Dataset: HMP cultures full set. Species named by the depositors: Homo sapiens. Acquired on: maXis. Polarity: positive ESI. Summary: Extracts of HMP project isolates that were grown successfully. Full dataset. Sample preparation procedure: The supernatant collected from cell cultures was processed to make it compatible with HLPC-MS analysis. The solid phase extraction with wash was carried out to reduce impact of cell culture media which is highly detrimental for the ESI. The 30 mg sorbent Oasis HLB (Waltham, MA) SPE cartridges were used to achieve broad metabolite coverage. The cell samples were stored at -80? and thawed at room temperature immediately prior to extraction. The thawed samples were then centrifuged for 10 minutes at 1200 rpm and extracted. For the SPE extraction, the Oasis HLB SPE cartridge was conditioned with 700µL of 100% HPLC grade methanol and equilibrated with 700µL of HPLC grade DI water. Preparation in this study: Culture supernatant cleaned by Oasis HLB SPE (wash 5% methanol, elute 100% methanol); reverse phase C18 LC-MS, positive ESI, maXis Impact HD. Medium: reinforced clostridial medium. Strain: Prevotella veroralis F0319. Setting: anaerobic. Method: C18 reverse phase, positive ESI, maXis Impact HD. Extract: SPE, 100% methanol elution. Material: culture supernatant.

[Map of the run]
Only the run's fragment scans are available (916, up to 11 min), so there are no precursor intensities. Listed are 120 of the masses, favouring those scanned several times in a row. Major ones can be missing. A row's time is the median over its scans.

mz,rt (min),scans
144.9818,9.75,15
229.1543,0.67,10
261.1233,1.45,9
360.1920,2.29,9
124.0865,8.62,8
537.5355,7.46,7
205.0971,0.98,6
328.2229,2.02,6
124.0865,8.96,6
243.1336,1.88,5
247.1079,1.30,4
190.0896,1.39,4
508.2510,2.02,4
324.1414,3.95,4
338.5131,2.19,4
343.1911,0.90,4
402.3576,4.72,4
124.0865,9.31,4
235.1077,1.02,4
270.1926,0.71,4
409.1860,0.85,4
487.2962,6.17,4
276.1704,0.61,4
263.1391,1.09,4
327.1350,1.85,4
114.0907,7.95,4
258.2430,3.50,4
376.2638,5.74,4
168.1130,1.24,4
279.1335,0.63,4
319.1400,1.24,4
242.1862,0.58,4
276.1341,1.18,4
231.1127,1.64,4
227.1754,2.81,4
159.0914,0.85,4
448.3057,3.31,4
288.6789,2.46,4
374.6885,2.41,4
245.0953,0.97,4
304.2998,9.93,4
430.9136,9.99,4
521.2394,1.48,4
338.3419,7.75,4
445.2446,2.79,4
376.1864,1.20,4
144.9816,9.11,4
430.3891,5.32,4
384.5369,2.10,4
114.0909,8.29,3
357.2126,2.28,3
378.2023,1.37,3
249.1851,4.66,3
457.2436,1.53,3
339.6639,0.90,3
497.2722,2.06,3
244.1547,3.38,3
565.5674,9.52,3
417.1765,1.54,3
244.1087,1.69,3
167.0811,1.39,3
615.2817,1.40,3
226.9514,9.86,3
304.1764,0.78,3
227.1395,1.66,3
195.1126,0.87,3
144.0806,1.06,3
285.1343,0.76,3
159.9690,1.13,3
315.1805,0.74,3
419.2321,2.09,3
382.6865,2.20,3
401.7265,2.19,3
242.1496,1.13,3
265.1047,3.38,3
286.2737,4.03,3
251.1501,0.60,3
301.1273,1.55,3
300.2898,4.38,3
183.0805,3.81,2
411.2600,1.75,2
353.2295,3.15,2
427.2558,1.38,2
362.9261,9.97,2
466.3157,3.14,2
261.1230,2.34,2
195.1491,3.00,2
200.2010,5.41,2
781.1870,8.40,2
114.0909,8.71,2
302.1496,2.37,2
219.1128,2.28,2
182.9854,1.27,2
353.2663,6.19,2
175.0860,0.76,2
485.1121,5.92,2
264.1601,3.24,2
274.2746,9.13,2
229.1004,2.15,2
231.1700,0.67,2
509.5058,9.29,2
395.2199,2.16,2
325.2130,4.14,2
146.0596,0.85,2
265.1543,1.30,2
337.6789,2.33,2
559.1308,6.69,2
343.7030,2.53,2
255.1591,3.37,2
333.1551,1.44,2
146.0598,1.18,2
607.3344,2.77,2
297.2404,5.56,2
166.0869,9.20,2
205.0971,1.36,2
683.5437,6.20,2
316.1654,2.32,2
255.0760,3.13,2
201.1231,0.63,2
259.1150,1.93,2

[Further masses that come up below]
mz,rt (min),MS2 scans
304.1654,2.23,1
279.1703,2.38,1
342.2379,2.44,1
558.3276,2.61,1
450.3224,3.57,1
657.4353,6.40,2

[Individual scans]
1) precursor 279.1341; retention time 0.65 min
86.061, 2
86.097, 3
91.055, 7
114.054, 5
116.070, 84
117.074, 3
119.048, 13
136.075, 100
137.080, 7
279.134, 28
C14H18N2O4, seen as [M+H]+. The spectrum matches tyrosyl-proline, O=C(O)C1CCCN1C(=O)C(N)Cc1ccc(O)cc1 (MSI level 2). No standard was run, so an isomer is possible. Compound class: Organic acids and derivatives / Carboxylic acids and derivatives.
Peak formulas, by exact mass: m/z 86.097 C5H12N+; m/z 91.055 C7H7+ benzyl/tropylium; m/z 114.054 C5H8NO2+ (piece *N1CCCC1C(=O)O); m/z 116.070 C5H10NO2+ (piece *N1CCCC1C(=O)O); m/z 119.048 C8H7O+; m/z 136.075 C8H10NO+ tyrosine immonium; m/z 279.134 precursor

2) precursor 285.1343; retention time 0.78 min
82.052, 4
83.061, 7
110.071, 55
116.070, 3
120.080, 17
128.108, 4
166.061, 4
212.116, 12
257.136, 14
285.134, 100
Tentatively CYCLO(-HIS-PHE), O=C1NC(Cc2cnc[nH]2)C(=O)NC1Cc1ccccc1 or a related isomer (C15H16N4O2, [M+H]+). Class: Carboxylic acids and derivatives.
Peak formulas, by exact mass: m/z 83.061 C4H7N2+; m/z 110.071 C5H8N3+; m/z 116.070 C5H10NO2+; m/z 120.080 C8H10N+; m/z 166.061 C7H8N3O2+; m/z 212.116 C13H14N3+ (loss of C2H3NO2); m/z 285.134 precursor

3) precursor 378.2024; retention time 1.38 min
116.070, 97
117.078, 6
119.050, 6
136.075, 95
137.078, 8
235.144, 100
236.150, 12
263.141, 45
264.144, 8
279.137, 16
Tentatively Tyr-Val-Pro, CC(C)C(NC(=O)C(N)Cc1ccc(O)cc1)C(=O)N1CCCC1C(=O)O or a related isomer (C19H27N3O5, [M+H]+). Class: Carboxylic acids and derivatives.
Peak formulas, by exact mass: m/z 116.070 C5H10NO2+; m/z 119.050 C8H7O+; m/z 136.075 C8H10NO+; m/z 235.144 C13H19N2O2+; m/z 263.141 C17H17N3+•; m/z 279.137 C17H17N3O+•

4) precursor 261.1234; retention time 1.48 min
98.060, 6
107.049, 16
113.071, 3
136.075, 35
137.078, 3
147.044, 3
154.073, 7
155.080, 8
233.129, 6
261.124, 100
Tentative: cyclo(tyrosyl-prolyl) (C14H16N2O3, [M+H]+), O=C1C(Cc2ccc(O)cc2)N=C(O)C2CCCN12, or a close isomer. Belongs to Organic acids and derivatives / Carboxylic acids and derivatives.
Peak formulas, by exact mass: m/z 98.060 C5H8NO+; m/z 107.049 C7H7O+; m/z 113.071 C5H9N2O+; m/z 136.075 C8H10NO+; m/z 147.044 C9H7O2+; m/z 154.073 C7H10N2O2+•; m/z 155.080 C7H11N2O2+; m/z 233.129 C13H17N2O2+ (loss of CO); m/z 261.124 precursor

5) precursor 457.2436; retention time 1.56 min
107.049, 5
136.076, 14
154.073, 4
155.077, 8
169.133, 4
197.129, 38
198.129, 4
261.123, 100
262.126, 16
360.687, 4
Tentatively Mabetailiamide, CC(C)C1NC(=O)C2CCCN2C(=O)C(Cc2ccc(O)cc2)NC(=O)C2CCCN2C1=O or a related isomer (C24H32N4O5, [M+H]+). Class: Carboxylic acids and derivatives.
Peak formulas, by exact mass: m/z 107.049 C7H7O+; m/z 136.076 C8H10NO+; m/z 197.129 C10H17N2O2+; m/z 261.123 C14H17N2O3+

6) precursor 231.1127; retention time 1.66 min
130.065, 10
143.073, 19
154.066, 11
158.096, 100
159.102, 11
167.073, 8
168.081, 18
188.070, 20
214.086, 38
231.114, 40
Level 3: C13H14N2O2 | [M+H]+ | Tetrahydroharman-3-carboxylic acid or isomer | CC1NC(C(=O)O)Cc2c1[nH]c1ccccc21. Belongs to Alkaloids and derivatives / Harmala alkaloids.
Peak formulas, by exact mass: m/z 130.065 C9H8N+; m/z 143.073 C10H9N+•; m/z 158.096 C11H12N+ (loss of C2H3NO2); m/z 168.081 C12H10N+ (loss of CH5NO2); m/z 188.070 C11H10NO2+ (loss of C2H5N); m/z 214.086 C13H12NO2+ (loss of NH3); m/z 231.114 precursor

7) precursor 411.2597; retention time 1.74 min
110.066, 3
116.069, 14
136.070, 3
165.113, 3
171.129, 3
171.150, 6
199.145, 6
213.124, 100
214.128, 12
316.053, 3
Likely CC(C)C(N)C(=O)NC(C(=O)N1CCCC1C(=O)N1CCCC1C(=O)O)C(C)C or a close isomer (C20H34N4O5, [M+H]+). Class: Polypeptides.
Peak formulas, by exact mass: m/z 116.069 C5H10NO2+; m/z 199.145 C10H19N2O2+; m/z 213.124 C10H17N2O3+

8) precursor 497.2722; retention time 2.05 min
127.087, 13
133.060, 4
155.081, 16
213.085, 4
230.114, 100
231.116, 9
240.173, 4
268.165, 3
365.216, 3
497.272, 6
Tentatively CCC(C)C(NC(=O)C1CCCN1C(=O)CN)C(=O)N1CCCC1C(=O)NC(CC(N)=O)C(=O)O or a related isomer (C22H36N6O7, [M+H]+). Class: Polypeptides.
Peak formulas, by exact mass: m/z 127.087 C6H11N2O+; m/z 133.060 C4H9N2O3+; m/z 155.081 C7H11N2O2+; m/z 230.114 C9H16N3O4+; m/z 497.272 precursor

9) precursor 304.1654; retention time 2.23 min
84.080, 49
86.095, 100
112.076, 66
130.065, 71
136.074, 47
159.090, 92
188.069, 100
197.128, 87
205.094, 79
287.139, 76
Likely Val-trp, CC(C)C(N)C(=O)NC(Cc1c[nH]c2ccccc12)C(=O)O or a close isomer (C16H21N3O3, [M+H]+). Class: Carboxylic acids and derivatives.
Structure candidates for C16H21N3O3 [M+H]+, most likely first: 45% Val-trp, CC(C)C(N)C(=O)NC(Cc1c[nH]c2ccccc12)C(=O)O; 13% 2-(2-aminopentanoylamino)-3-(1H-indol-3-yl)propanoic acid, CCCC(N)C(=O)NC(Cc1c[nH]c2ccccc12)C(=O)O; 11% tryptophylvaline, CC(C)C(NC(=O)C(N)Cc1c[nH]c2ccccc12)C(=O)O; 31% other
Peak formulas, by exact mass: m/z 84.080 C5H10N+; m/z 86.095 C5H12N+; m/z 112.076 C6H10NO+; m/z 130.065 C9H8N+; m/z 188.069 C11H10NO2+; m/z 197.128 C10H17N2O2+; m/z 287.139 C16H19N2O3+ (loss of NH3)

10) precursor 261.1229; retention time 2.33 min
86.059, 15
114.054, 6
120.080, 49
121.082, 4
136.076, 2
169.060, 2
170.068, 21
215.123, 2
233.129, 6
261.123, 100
Formula C14H16N2O3, ion [M+H]+. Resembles cyclo(Phe-4-Hyp) (O=C1NC(Cc2ccccc2)C(=O)N2CC(O)CC12) but not peak for peak; possibly an isomer. Belongs to Organic acids and derivatives > Carboxylic acids and derivatives.
Peak formulas, by exact mass: m/z 114.054 C5H8NO2+; m/z 120.080 C8H10N+; m/z 170.068 C7H10N2O3+•; m/z 233.129 C13H17N2O2+ (loss of CO); m/z 261.123 precursor

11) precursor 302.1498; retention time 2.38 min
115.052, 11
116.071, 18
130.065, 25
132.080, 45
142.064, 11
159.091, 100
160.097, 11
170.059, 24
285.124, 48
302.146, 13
Likely trp-pro, NC(Cc1c[nH]c2ccccc12)C(=O)N1CCCC1C(=O)O or a close isomer (C16H19N3O3, [M+H]+). Class: Carboxylic acids and derivatives.
Peak formulas, by exact mass: m/z 116.071 C5H10NO2+; m/z 130.065 C9H8N+; m/z 132.080 C9H10N+; m/z 142.064 C10H8N+; m/z 159.091 C10H11N2+; m/z 170.059 C11H8NO+; m/z 285.124 C16H17N2O3+ (loss of NH3); m/z 302.146 precursor

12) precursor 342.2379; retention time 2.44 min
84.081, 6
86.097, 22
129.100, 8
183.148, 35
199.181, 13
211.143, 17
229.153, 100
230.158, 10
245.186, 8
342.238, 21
Likely diprotin A, CCC(C)C(N)C(=O)N1CCCC1C(=O)NC(C(=O)O)C(C)CC or a close isomer (C17H31N3O4, [M+H]+). Class: Carboxylic acids and derivatives.
Structure candidates for C17H31N3O4 [M+H]+, most likely first: 31% diprotin A, CCC(C)C(N)C(=O)N1CCCC1C(=O)NC(C(=O)O)C(C)CC; 6% Leu-Pro-Ile, CCC(C)C(NC(=O)C1CCCN1C(=O)C(N)CC(C)C)C(=O)O; 4% Ile-Pro-Leu, CCC(C)C(N)C(=O)N1CCCC1C(=O)NC(CC(C)C)C(=O)O; 3% Leu-Pro-Leu, CC(C)CC(N)C(=O)N1CCCC1C(=O)NC(CC(C)C)C(=O)O; 56% other
Peak formulas, by exact mass: m/z 84.081 C5H10N+; m/z 86.097 C5H12N+; m/z 183.148 C10H19N2O+; m/z 199.181 C11H23N2O+; m/z 211.143 C11H19N2O2+; m/z 229.153 C11H21N2O3+; m/z 245.186 C12H25N2O3+ (loss of C5H7NO); m/z 342.238 precursor

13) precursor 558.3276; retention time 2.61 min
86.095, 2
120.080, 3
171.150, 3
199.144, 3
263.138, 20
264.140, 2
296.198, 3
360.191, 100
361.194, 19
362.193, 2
Likely CC(C)C(N)C(=O)NC(C(=O)N1CCCC1C(=O)N1CCCC1C(=O)NC(Cc1ccccc1)C(=O)O)C(C)C or a close isomer (C29H43N5O6, [M+H]+). Class: Polypeptides.
Peak formulas, by exact mass: m/z 263.138 C14H19N2O3+; m/z 360.191 C19H26N3O4+

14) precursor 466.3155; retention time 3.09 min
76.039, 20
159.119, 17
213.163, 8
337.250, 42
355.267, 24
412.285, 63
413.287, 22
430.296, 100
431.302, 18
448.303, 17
Tentative: glycohyocholic acid (C26H43NO6, [M+H]+), CC(CCC(=O)NCC(=O)O)C1CCC2C3C(O)C(O)C4CC(O)CCC4(C)C3CCC12C, or a close isomer. The spectrum does not separate it from glycocholic acid (CC(CCC(=O)NCC(=O)O)C1CCC2C3C(O)CC4CC(O)CCC4(C)C3CC(O)C12C). Belongs to Lipids and lipid-like molecules > Steroids and steroid derivatives.
Peak formulas, by exact mass: m/z 76.039 C2H6NO2+; m/z 337.250 C24H33O+; m/z 412.285 C26H38NO3+ (loss of 3 H2O); m/z 430.296 C26H40NO4+ (loss of 2 H2O); m/z 431.302 C26H41NO4+•; m/z 448.303 C26H42NO5+ (loss of H2O)

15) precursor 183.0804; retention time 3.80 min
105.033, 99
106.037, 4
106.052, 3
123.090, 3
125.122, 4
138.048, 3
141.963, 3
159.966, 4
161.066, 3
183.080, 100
Likely Benzophenone, O=C(c1ccccc1)c1ccccc1 (C13H10O, [M+H]+). Class: Benzene and substituted derivatives. A better scan would help confirm this.
Structure candidates for C13H10O [M+H]+, most likely first: 87% Benzophenone, O=C(c1ccccc1)c1ccccc1; 13% other
Peak formulas, by exact mass: m/z 105.033 C7H5O+ benzoyl; m/z 183.080 precursor

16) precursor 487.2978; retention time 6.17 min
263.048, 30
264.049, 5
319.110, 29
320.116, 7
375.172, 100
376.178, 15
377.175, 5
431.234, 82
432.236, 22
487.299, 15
[M+H]+ of C29H43O4P; best candidate, uncertain: CC(C)(C)c1cc2c(c(C(C)(C)C)c1)OP(=O)(O)Oc1c(cc(C(C)(C)C)cc1C(C)(C)C)C2. Class: Organic phosphoric acids and derivatives.
Structure candidates for C29H43O4P [M+H]+, most likely first: 55% CC(C)(C)c1cc2c(c(C(C)(C)C)c1)OP(=O)(O)Oc1c(cc(C(C)(C)C)cc1C(C)(C)C)C2; 3% COP1(=O)Oc2c(cc(C(C)(C)C)cc2C(C)(C)C)-c2cc(C(C)(C)C)cc(C(C)(C)C)c2O1; 3% CC(C)(C)c1cc(C(C)(C)C)c2cc1Cc1cc(c(C(C)(C)C)cc1C(C)(C)C)OP(=O)(O)O2; 39% other
Peak formulas, by exact mass: m/z 319.110 C17H20O4P+; m/z 375.172 C21H28O4P+; m/z 431.234 C25H36O4P+ (loss of C4H8); m/z 487.299 precursor

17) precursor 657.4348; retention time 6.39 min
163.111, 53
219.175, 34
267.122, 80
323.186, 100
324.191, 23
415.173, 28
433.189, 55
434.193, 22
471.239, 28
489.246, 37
[M+H]+ of C39H60O8; best candidate, uncertain: CC(C)(C)c1cc(CCC(=O)OCC(CO)(CO)COC(=O)CCc2cc(C(C)(C)C)c(O)c(C(C)(C)C)c2)cc(C(C)(C)C)c1O. Class: Benzene and substituted derivatives.
Structure candidates for C39H60O8 [M+H]+, most likely first: 62% CC(C)(C)c1cc(CCC(=O)OCC(CO)(CO)COC(=O)CCc2cc(C(C)(C)C)c(O)c(C(C)(C)C)c2)cc(C(C)(C)C)c1O; 7% CC(C)(C)c1cc(CCC(=O)OCC(C)(COC(=O)CCc2cc(C(C)(C)C)c(O)c(C(C)(C)C)c2)C(O)O)cc(C(C)(C)C)c1O; 31% other
Peak formulas, by exact mass: m/z 163.111 C11H15O+; m/z 219.175 C15H23O+; m/z 267.122 C14H19O5+; m/z 323.186 C18H27O5+; m/z 415.173 C23H27O7+; m/z 471.239 C27H35O7+; m/z 489.246 C27H37O8+

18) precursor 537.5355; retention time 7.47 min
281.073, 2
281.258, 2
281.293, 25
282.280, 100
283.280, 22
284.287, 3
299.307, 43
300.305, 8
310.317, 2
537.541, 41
Tentatively N-[2-(hexadecanoylamino)ethyl]hexadecanamide, CCCCCCCCCCCCCCCC(=O)NCCNC(=O)CCCCCCCCCCCCCCC or a related isomer (C34H68N2O2, [M+H]+). Class: Fatty Acyls.
Peak formulas, by exact mass: m/z 281.293 C18H37N2+; m/z 282.280 C18H36NO+; m/z 299.307 C18H39N2O+

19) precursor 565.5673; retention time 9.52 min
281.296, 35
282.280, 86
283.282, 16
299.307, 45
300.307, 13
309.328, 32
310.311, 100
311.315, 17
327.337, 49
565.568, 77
Likely N-[2-(hexadecanoylamino)ethyl]octadecanamide, CCCCCCCCCCCCCCCCCC(=O)NCCNC(=O)CCCCCCCCCCCCCCC or a close isomer (C36H72N2O2, [M+H]+). Class: Fatty Acyls.
Peak formulas, by exact mass: m/z 281.296 C18H37N2+; m/z 282.280 C18H36NO+; m/z 299.307 C18H39N2O+; m/z 310.311 C20H40NO+; m/z 327.337 C20H43N2O+; m/z 565.568 precursor

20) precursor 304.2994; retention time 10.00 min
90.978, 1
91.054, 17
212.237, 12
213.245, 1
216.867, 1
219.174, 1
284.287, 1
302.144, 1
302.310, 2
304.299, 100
Benzododecinium, CCCCCCCCCCCC[N+](C)(C)Cc1ccccc1 or a close isomer (C21H38N, [M]+). Class: Benzene and substituted derivatives.
Peak formulas, by exact mass: m/z 91.054 C7H7+; m/z 212.237 C14H30N+ (loss of C7H8); m/z 304.299 precursor

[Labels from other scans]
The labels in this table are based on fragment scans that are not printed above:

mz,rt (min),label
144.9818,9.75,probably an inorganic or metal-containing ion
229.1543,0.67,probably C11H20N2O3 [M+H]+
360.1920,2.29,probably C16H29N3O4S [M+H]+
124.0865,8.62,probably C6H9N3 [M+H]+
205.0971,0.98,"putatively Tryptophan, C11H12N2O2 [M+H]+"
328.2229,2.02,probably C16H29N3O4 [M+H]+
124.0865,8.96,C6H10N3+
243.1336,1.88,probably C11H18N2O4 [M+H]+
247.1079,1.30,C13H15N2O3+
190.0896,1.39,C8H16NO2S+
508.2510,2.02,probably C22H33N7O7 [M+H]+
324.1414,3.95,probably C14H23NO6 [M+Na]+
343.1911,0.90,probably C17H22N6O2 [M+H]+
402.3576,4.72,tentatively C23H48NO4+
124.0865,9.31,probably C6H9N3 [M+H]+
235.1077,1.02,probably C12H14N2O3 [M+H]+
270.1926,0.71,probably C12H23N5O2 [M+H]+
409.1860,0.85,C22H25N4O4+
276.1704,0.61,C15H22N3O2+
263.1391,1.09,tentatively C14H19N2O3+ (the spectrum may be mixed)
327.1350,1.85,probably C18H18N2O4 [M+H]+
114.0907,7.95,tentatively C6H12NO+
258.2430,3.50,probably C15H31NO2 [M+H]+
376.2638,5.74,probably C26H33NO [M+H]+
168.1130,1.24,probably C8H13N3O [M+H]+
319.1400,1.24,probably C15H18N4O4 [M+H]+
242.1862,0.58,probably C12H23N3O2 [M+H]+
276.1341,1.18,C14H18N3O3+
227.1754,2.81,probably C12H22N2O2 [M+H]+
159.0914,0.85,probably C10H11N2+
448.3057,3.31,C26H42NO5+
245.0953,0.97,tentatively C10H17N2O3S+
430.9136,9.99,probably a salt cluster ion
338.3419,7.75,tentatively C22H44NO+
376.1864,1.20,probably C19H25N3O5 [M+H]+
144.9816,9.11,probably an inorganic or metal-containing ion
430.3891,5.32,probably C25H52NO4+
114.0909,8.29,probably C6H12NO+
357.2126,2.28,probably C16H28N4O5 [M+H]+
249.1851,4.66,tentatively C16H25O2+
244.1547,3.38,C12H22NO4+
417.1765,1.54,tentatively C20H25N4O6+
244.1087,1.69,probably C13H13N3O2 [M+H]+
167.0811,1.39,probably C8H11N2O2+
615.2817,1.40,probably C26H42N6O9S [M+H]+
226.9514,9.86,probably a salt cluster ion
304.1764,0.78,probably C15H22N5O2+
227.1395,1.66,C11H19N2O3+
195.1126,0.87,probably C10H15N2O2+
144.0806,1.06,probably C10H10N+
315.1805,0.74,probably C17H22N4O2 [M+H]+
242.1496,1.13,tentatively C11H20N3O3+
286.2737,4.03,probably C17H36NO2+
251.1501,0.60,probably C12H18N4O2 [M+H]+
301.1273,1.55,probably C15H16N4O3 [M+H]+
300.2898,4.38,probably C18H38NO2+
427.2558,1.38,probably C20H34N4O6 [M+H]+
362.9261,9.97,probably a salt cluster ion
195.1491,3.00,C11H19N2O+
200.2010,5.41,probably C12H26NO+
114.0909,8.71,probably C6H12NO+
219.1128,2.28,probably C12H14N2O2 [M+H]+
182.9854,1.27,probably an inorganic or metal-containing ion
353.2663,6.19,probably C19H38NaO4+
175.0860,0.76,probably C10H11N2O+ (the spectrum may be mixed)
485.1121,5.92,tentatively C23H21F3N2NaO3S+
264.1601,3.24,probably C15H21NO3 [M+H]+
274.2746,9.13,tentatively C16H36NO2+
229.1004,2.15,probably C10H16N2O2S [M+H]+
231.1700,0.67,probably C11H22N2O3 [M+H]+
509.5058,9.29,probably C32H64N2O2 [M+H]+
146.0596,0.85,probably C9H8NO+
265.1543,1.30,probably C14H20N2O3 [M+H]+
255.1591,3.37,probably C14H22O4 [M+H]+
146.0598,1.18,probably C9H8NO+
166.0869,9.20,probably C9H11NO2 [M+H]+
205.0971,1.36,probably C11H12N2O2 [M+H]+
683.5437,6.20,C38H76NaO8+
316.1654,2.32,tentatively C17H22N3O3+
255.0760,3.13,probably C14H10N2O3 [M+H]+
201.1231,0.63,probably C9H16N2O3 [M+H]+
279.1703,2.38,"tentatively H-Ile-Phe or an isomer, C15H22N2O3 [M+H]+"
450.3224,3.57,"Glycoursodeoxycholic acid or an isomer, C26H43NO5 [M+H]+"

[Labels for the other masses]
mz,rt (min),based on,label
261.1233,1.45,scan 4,"tentatively cyclo(tyrosyl-prolyl) or an isomer, C14H16N2O3 [M+H]+"
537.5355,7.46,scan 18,"tentatively N-[2-(hexadecanoylamino)ethyl]hexadecanamide or an isomer, C34H68N2O2 [M+H]+, usually a lab contaminant"
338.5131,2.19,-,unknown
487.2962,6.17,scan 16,"tentatively CC(C)(C)c1cc2c(c(C(C)(C)C)c1)OP(=O)(O)Oc1c(cc(C(C)(C)C)cc1C(C)(C)C)C2, C29H43O4P [M+H]+, usually a lab contaminant"
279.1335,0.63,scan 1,"putatively tyrosyl-proline, C14H18N2O4 [M+H]+"
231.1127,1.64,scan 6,"tentatively Tetrahydroharman-3-carboxylic acid or an isomer, C13H14N2O2 [M+H]+"
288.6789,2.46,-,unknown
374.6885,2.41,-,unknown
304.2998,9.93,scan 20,"Benzododecinium or an isomer, C21H38N [M]+, usually a lab contaminant"
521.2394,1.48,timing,probably [2M+H]+ of the molecule that gives 261.1233 (tentatively cyclo(tyrosyl-prolyl) or an isomer)
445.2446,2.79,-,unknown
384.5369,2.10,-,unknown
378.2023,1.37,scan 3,"tentatively Tyr-Val-Pro or an isomer, C19H27N3O5 [M+H]+"
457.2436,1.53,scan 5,"tentatively Mabetailiamide or an isomer, C24H32N4O5 [M+H]+"
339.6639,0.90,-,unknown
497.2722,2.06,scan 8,"tentatively CCC(C)C(NC(=O)C1CCCN1C(=O)CN)C(=O)N1CCCC1C(=O)NC(CC(N)=O)C(=O)O or an isomer, C22H36N6O7 [M+H]+"
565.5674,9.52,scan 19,"likely N-[2-(hexadecanoylamino)ethyl]octadecanamide or an isomer, C36H72N2O2 [M+H]+, usually a lab contaminant"
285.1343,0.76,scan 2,"tentatively CYCLO(-HIS-PHE) or an isomer, C15H16N4O2 [M+H]+"
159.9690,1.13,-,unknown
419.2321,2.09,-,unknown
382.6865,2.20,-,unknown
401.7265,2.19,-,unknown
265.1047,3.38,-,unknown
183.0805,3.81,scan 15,"likely Benzophenone, C13H10O [M+H]+, usually a lab contaminant"
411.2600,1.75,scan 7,"likely CC(C)C(N)C(=O)NC(C(=O)N1CCCC1C(=O)N1CCCC1C(=O)O)C(C)C or an isomer, C20H34N4O5 [M+H]+"
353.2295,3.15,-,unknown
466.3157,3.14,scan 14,"tentatively glycohyocholic acid or an isomer, C26H43NO6 [M+H]+"
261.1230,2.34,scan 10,"tentatively cyclo(Phe-4-Hyp) or an isomer, C14H16N2O3 [M+H]+"
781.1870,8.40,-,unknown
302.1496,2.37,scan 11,"likely trp-pro or an isomer, C16H19N3O3 [M+H]+"
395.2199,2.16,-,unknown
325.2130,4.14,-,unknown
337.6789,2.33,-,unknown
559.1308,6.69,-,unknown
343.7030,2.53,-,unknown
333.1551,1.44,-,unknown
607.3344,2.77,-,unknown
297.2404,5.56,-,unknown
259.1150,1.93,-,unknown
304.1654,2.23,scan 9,"likely Val-trp or an isomer, C16H21N3O3 [M+H]+"
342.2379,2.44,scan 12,"likely diprotin A or an isomer, C17H31N3O4 [M+H]+"
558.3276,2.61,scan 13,"likely CC(C)C(N)C(=O)NC(C(=O)N1CCCC1C(=O)N1CCCC1C(=O)NC(Cc1ccccc1)C(=O)O)C(C)C or an isomer, C29H43N5O6 [M+H]+"
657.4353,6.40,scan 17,"tentatively CC(C)(C)c1cc(CCC(=O)OCC(CO)(CO)COC(=O)CCc2cc(C(C)(C)C)c(O)c(C(C)(C)C)c2)cc(C(C)(C)C)c1O, C39H60O8 [M+H]+, usually a lab contaminant"

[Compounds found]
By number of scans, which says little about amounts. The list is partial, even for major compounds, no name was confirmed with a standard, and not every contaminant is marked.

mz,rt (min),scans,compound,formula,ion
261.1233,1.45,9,tentatively cyclo(tyrosyl-prolyl) or an isomer,C14H16N2O3,[M+H]+
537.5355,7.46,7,"tentatively N-[2-(hexadecanoylamino)ethyl]hexadecanamide or an isomer, usually a lab contaminant",C34H68N2O2,[M+H]+
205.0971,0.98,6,putatively Tryptophan,C11H12N2O2,[M+H]+
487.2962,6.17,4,"tentatively CC(C)(C)c1cc2c(c(C(C)(C)C)c1)OP(=O)(O)Oc1c(cc(C(C)(C)C)cc1C(C)(C)C)C2, usually a lab contaminant",C29H43O4P,[M+H]+
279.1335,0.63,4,putatively tyrosyl-proline,C14H18N2O4,[M+H]+
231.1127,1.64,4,tentatively Tetrahydroharman-3-carboxylic acid or an isomer,C13H14N2O2,[M+H]+
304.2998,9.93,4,"Benzododecinium or an isomer, usually a lab contaminant",C21H38N,[M]+
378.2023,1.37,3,tentatively Tyr-Val-Pro or an isomer,C19H27N3O5,[M+H]+
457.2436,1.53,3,tentatively Mabetailiamide or an isomer,C24H32N4O5,[M+H]+
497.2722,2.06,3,tentatively CCC(C)C(NC(=O)C1CCCN1C(=O)CN)C(=O)N1CCCC1C(=O)NC(CC(N)=O)C(=O)O or an isomer,C22H36N6O7,[M+H]+
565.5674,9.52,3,"likely N-[2-(hexadecanoylamino)ethyl]octadecanamide or an isomer, usually a lab contaminant",C36H72N2O2,[M+H]+
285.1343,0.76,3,tentatively CYCLO(-HIS-PHE) or an isomer,C15H16N4O2,[M+H]+
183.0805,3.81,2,"likely Benzophenone, usually a lab contaminant",C13H10O,[M+H]+
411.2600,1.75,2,likely CC(C)C(N)C(=O)NC(C(=O)N1CCCC1C(=O)N1CCCC1C(=O)O)C(C)C or an isomer,C20H34N4O5,[M+H]+
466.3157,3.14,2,tentatively glycohyocholic acid or an isomer,C26H43NO6,[M+H]+
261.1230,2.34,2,tentatively cyclo(Phe-4-Hyp) or an isomer,C14H16N2O3,[M+H]+
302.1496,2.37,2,likely trp-pro or an isomer,C16H19N3O3,[M+H]+
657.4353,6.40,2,"tentatively CC(C)(C)c1cc(CCC(=O)OCC(CO)(CO)COC(=O)CCc2cc(C(C)(C)C)c(O)c(C(C)(C)C)c2)cc(C(C)(C)C)c1O, usually a lab contaminant",C39H60O8,[M+H]+
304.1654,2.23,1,likely Val-trp or an isomer,C16H21N3O3,[M+H]+
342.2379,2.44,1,likely diprotin A or an isomer,C17H31N3O4,[M+H]+
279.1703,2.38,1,tentatively H-Ile-Phe or an isomer,C15H22N2O3,[M+H]+
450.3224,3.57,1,Glycoursodeoxycholic acid or an isomer,C26H43NO5,[M+H]+
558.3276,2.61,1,likely CC(C)C(N)C(=O)NC(C(=O)N1CCCC1C(=O)N1CCCC1C(=O)NC(Cc1ccccc1)C(=O)O)C(C)C or an isomer,C29H43N5O6,[M+H]+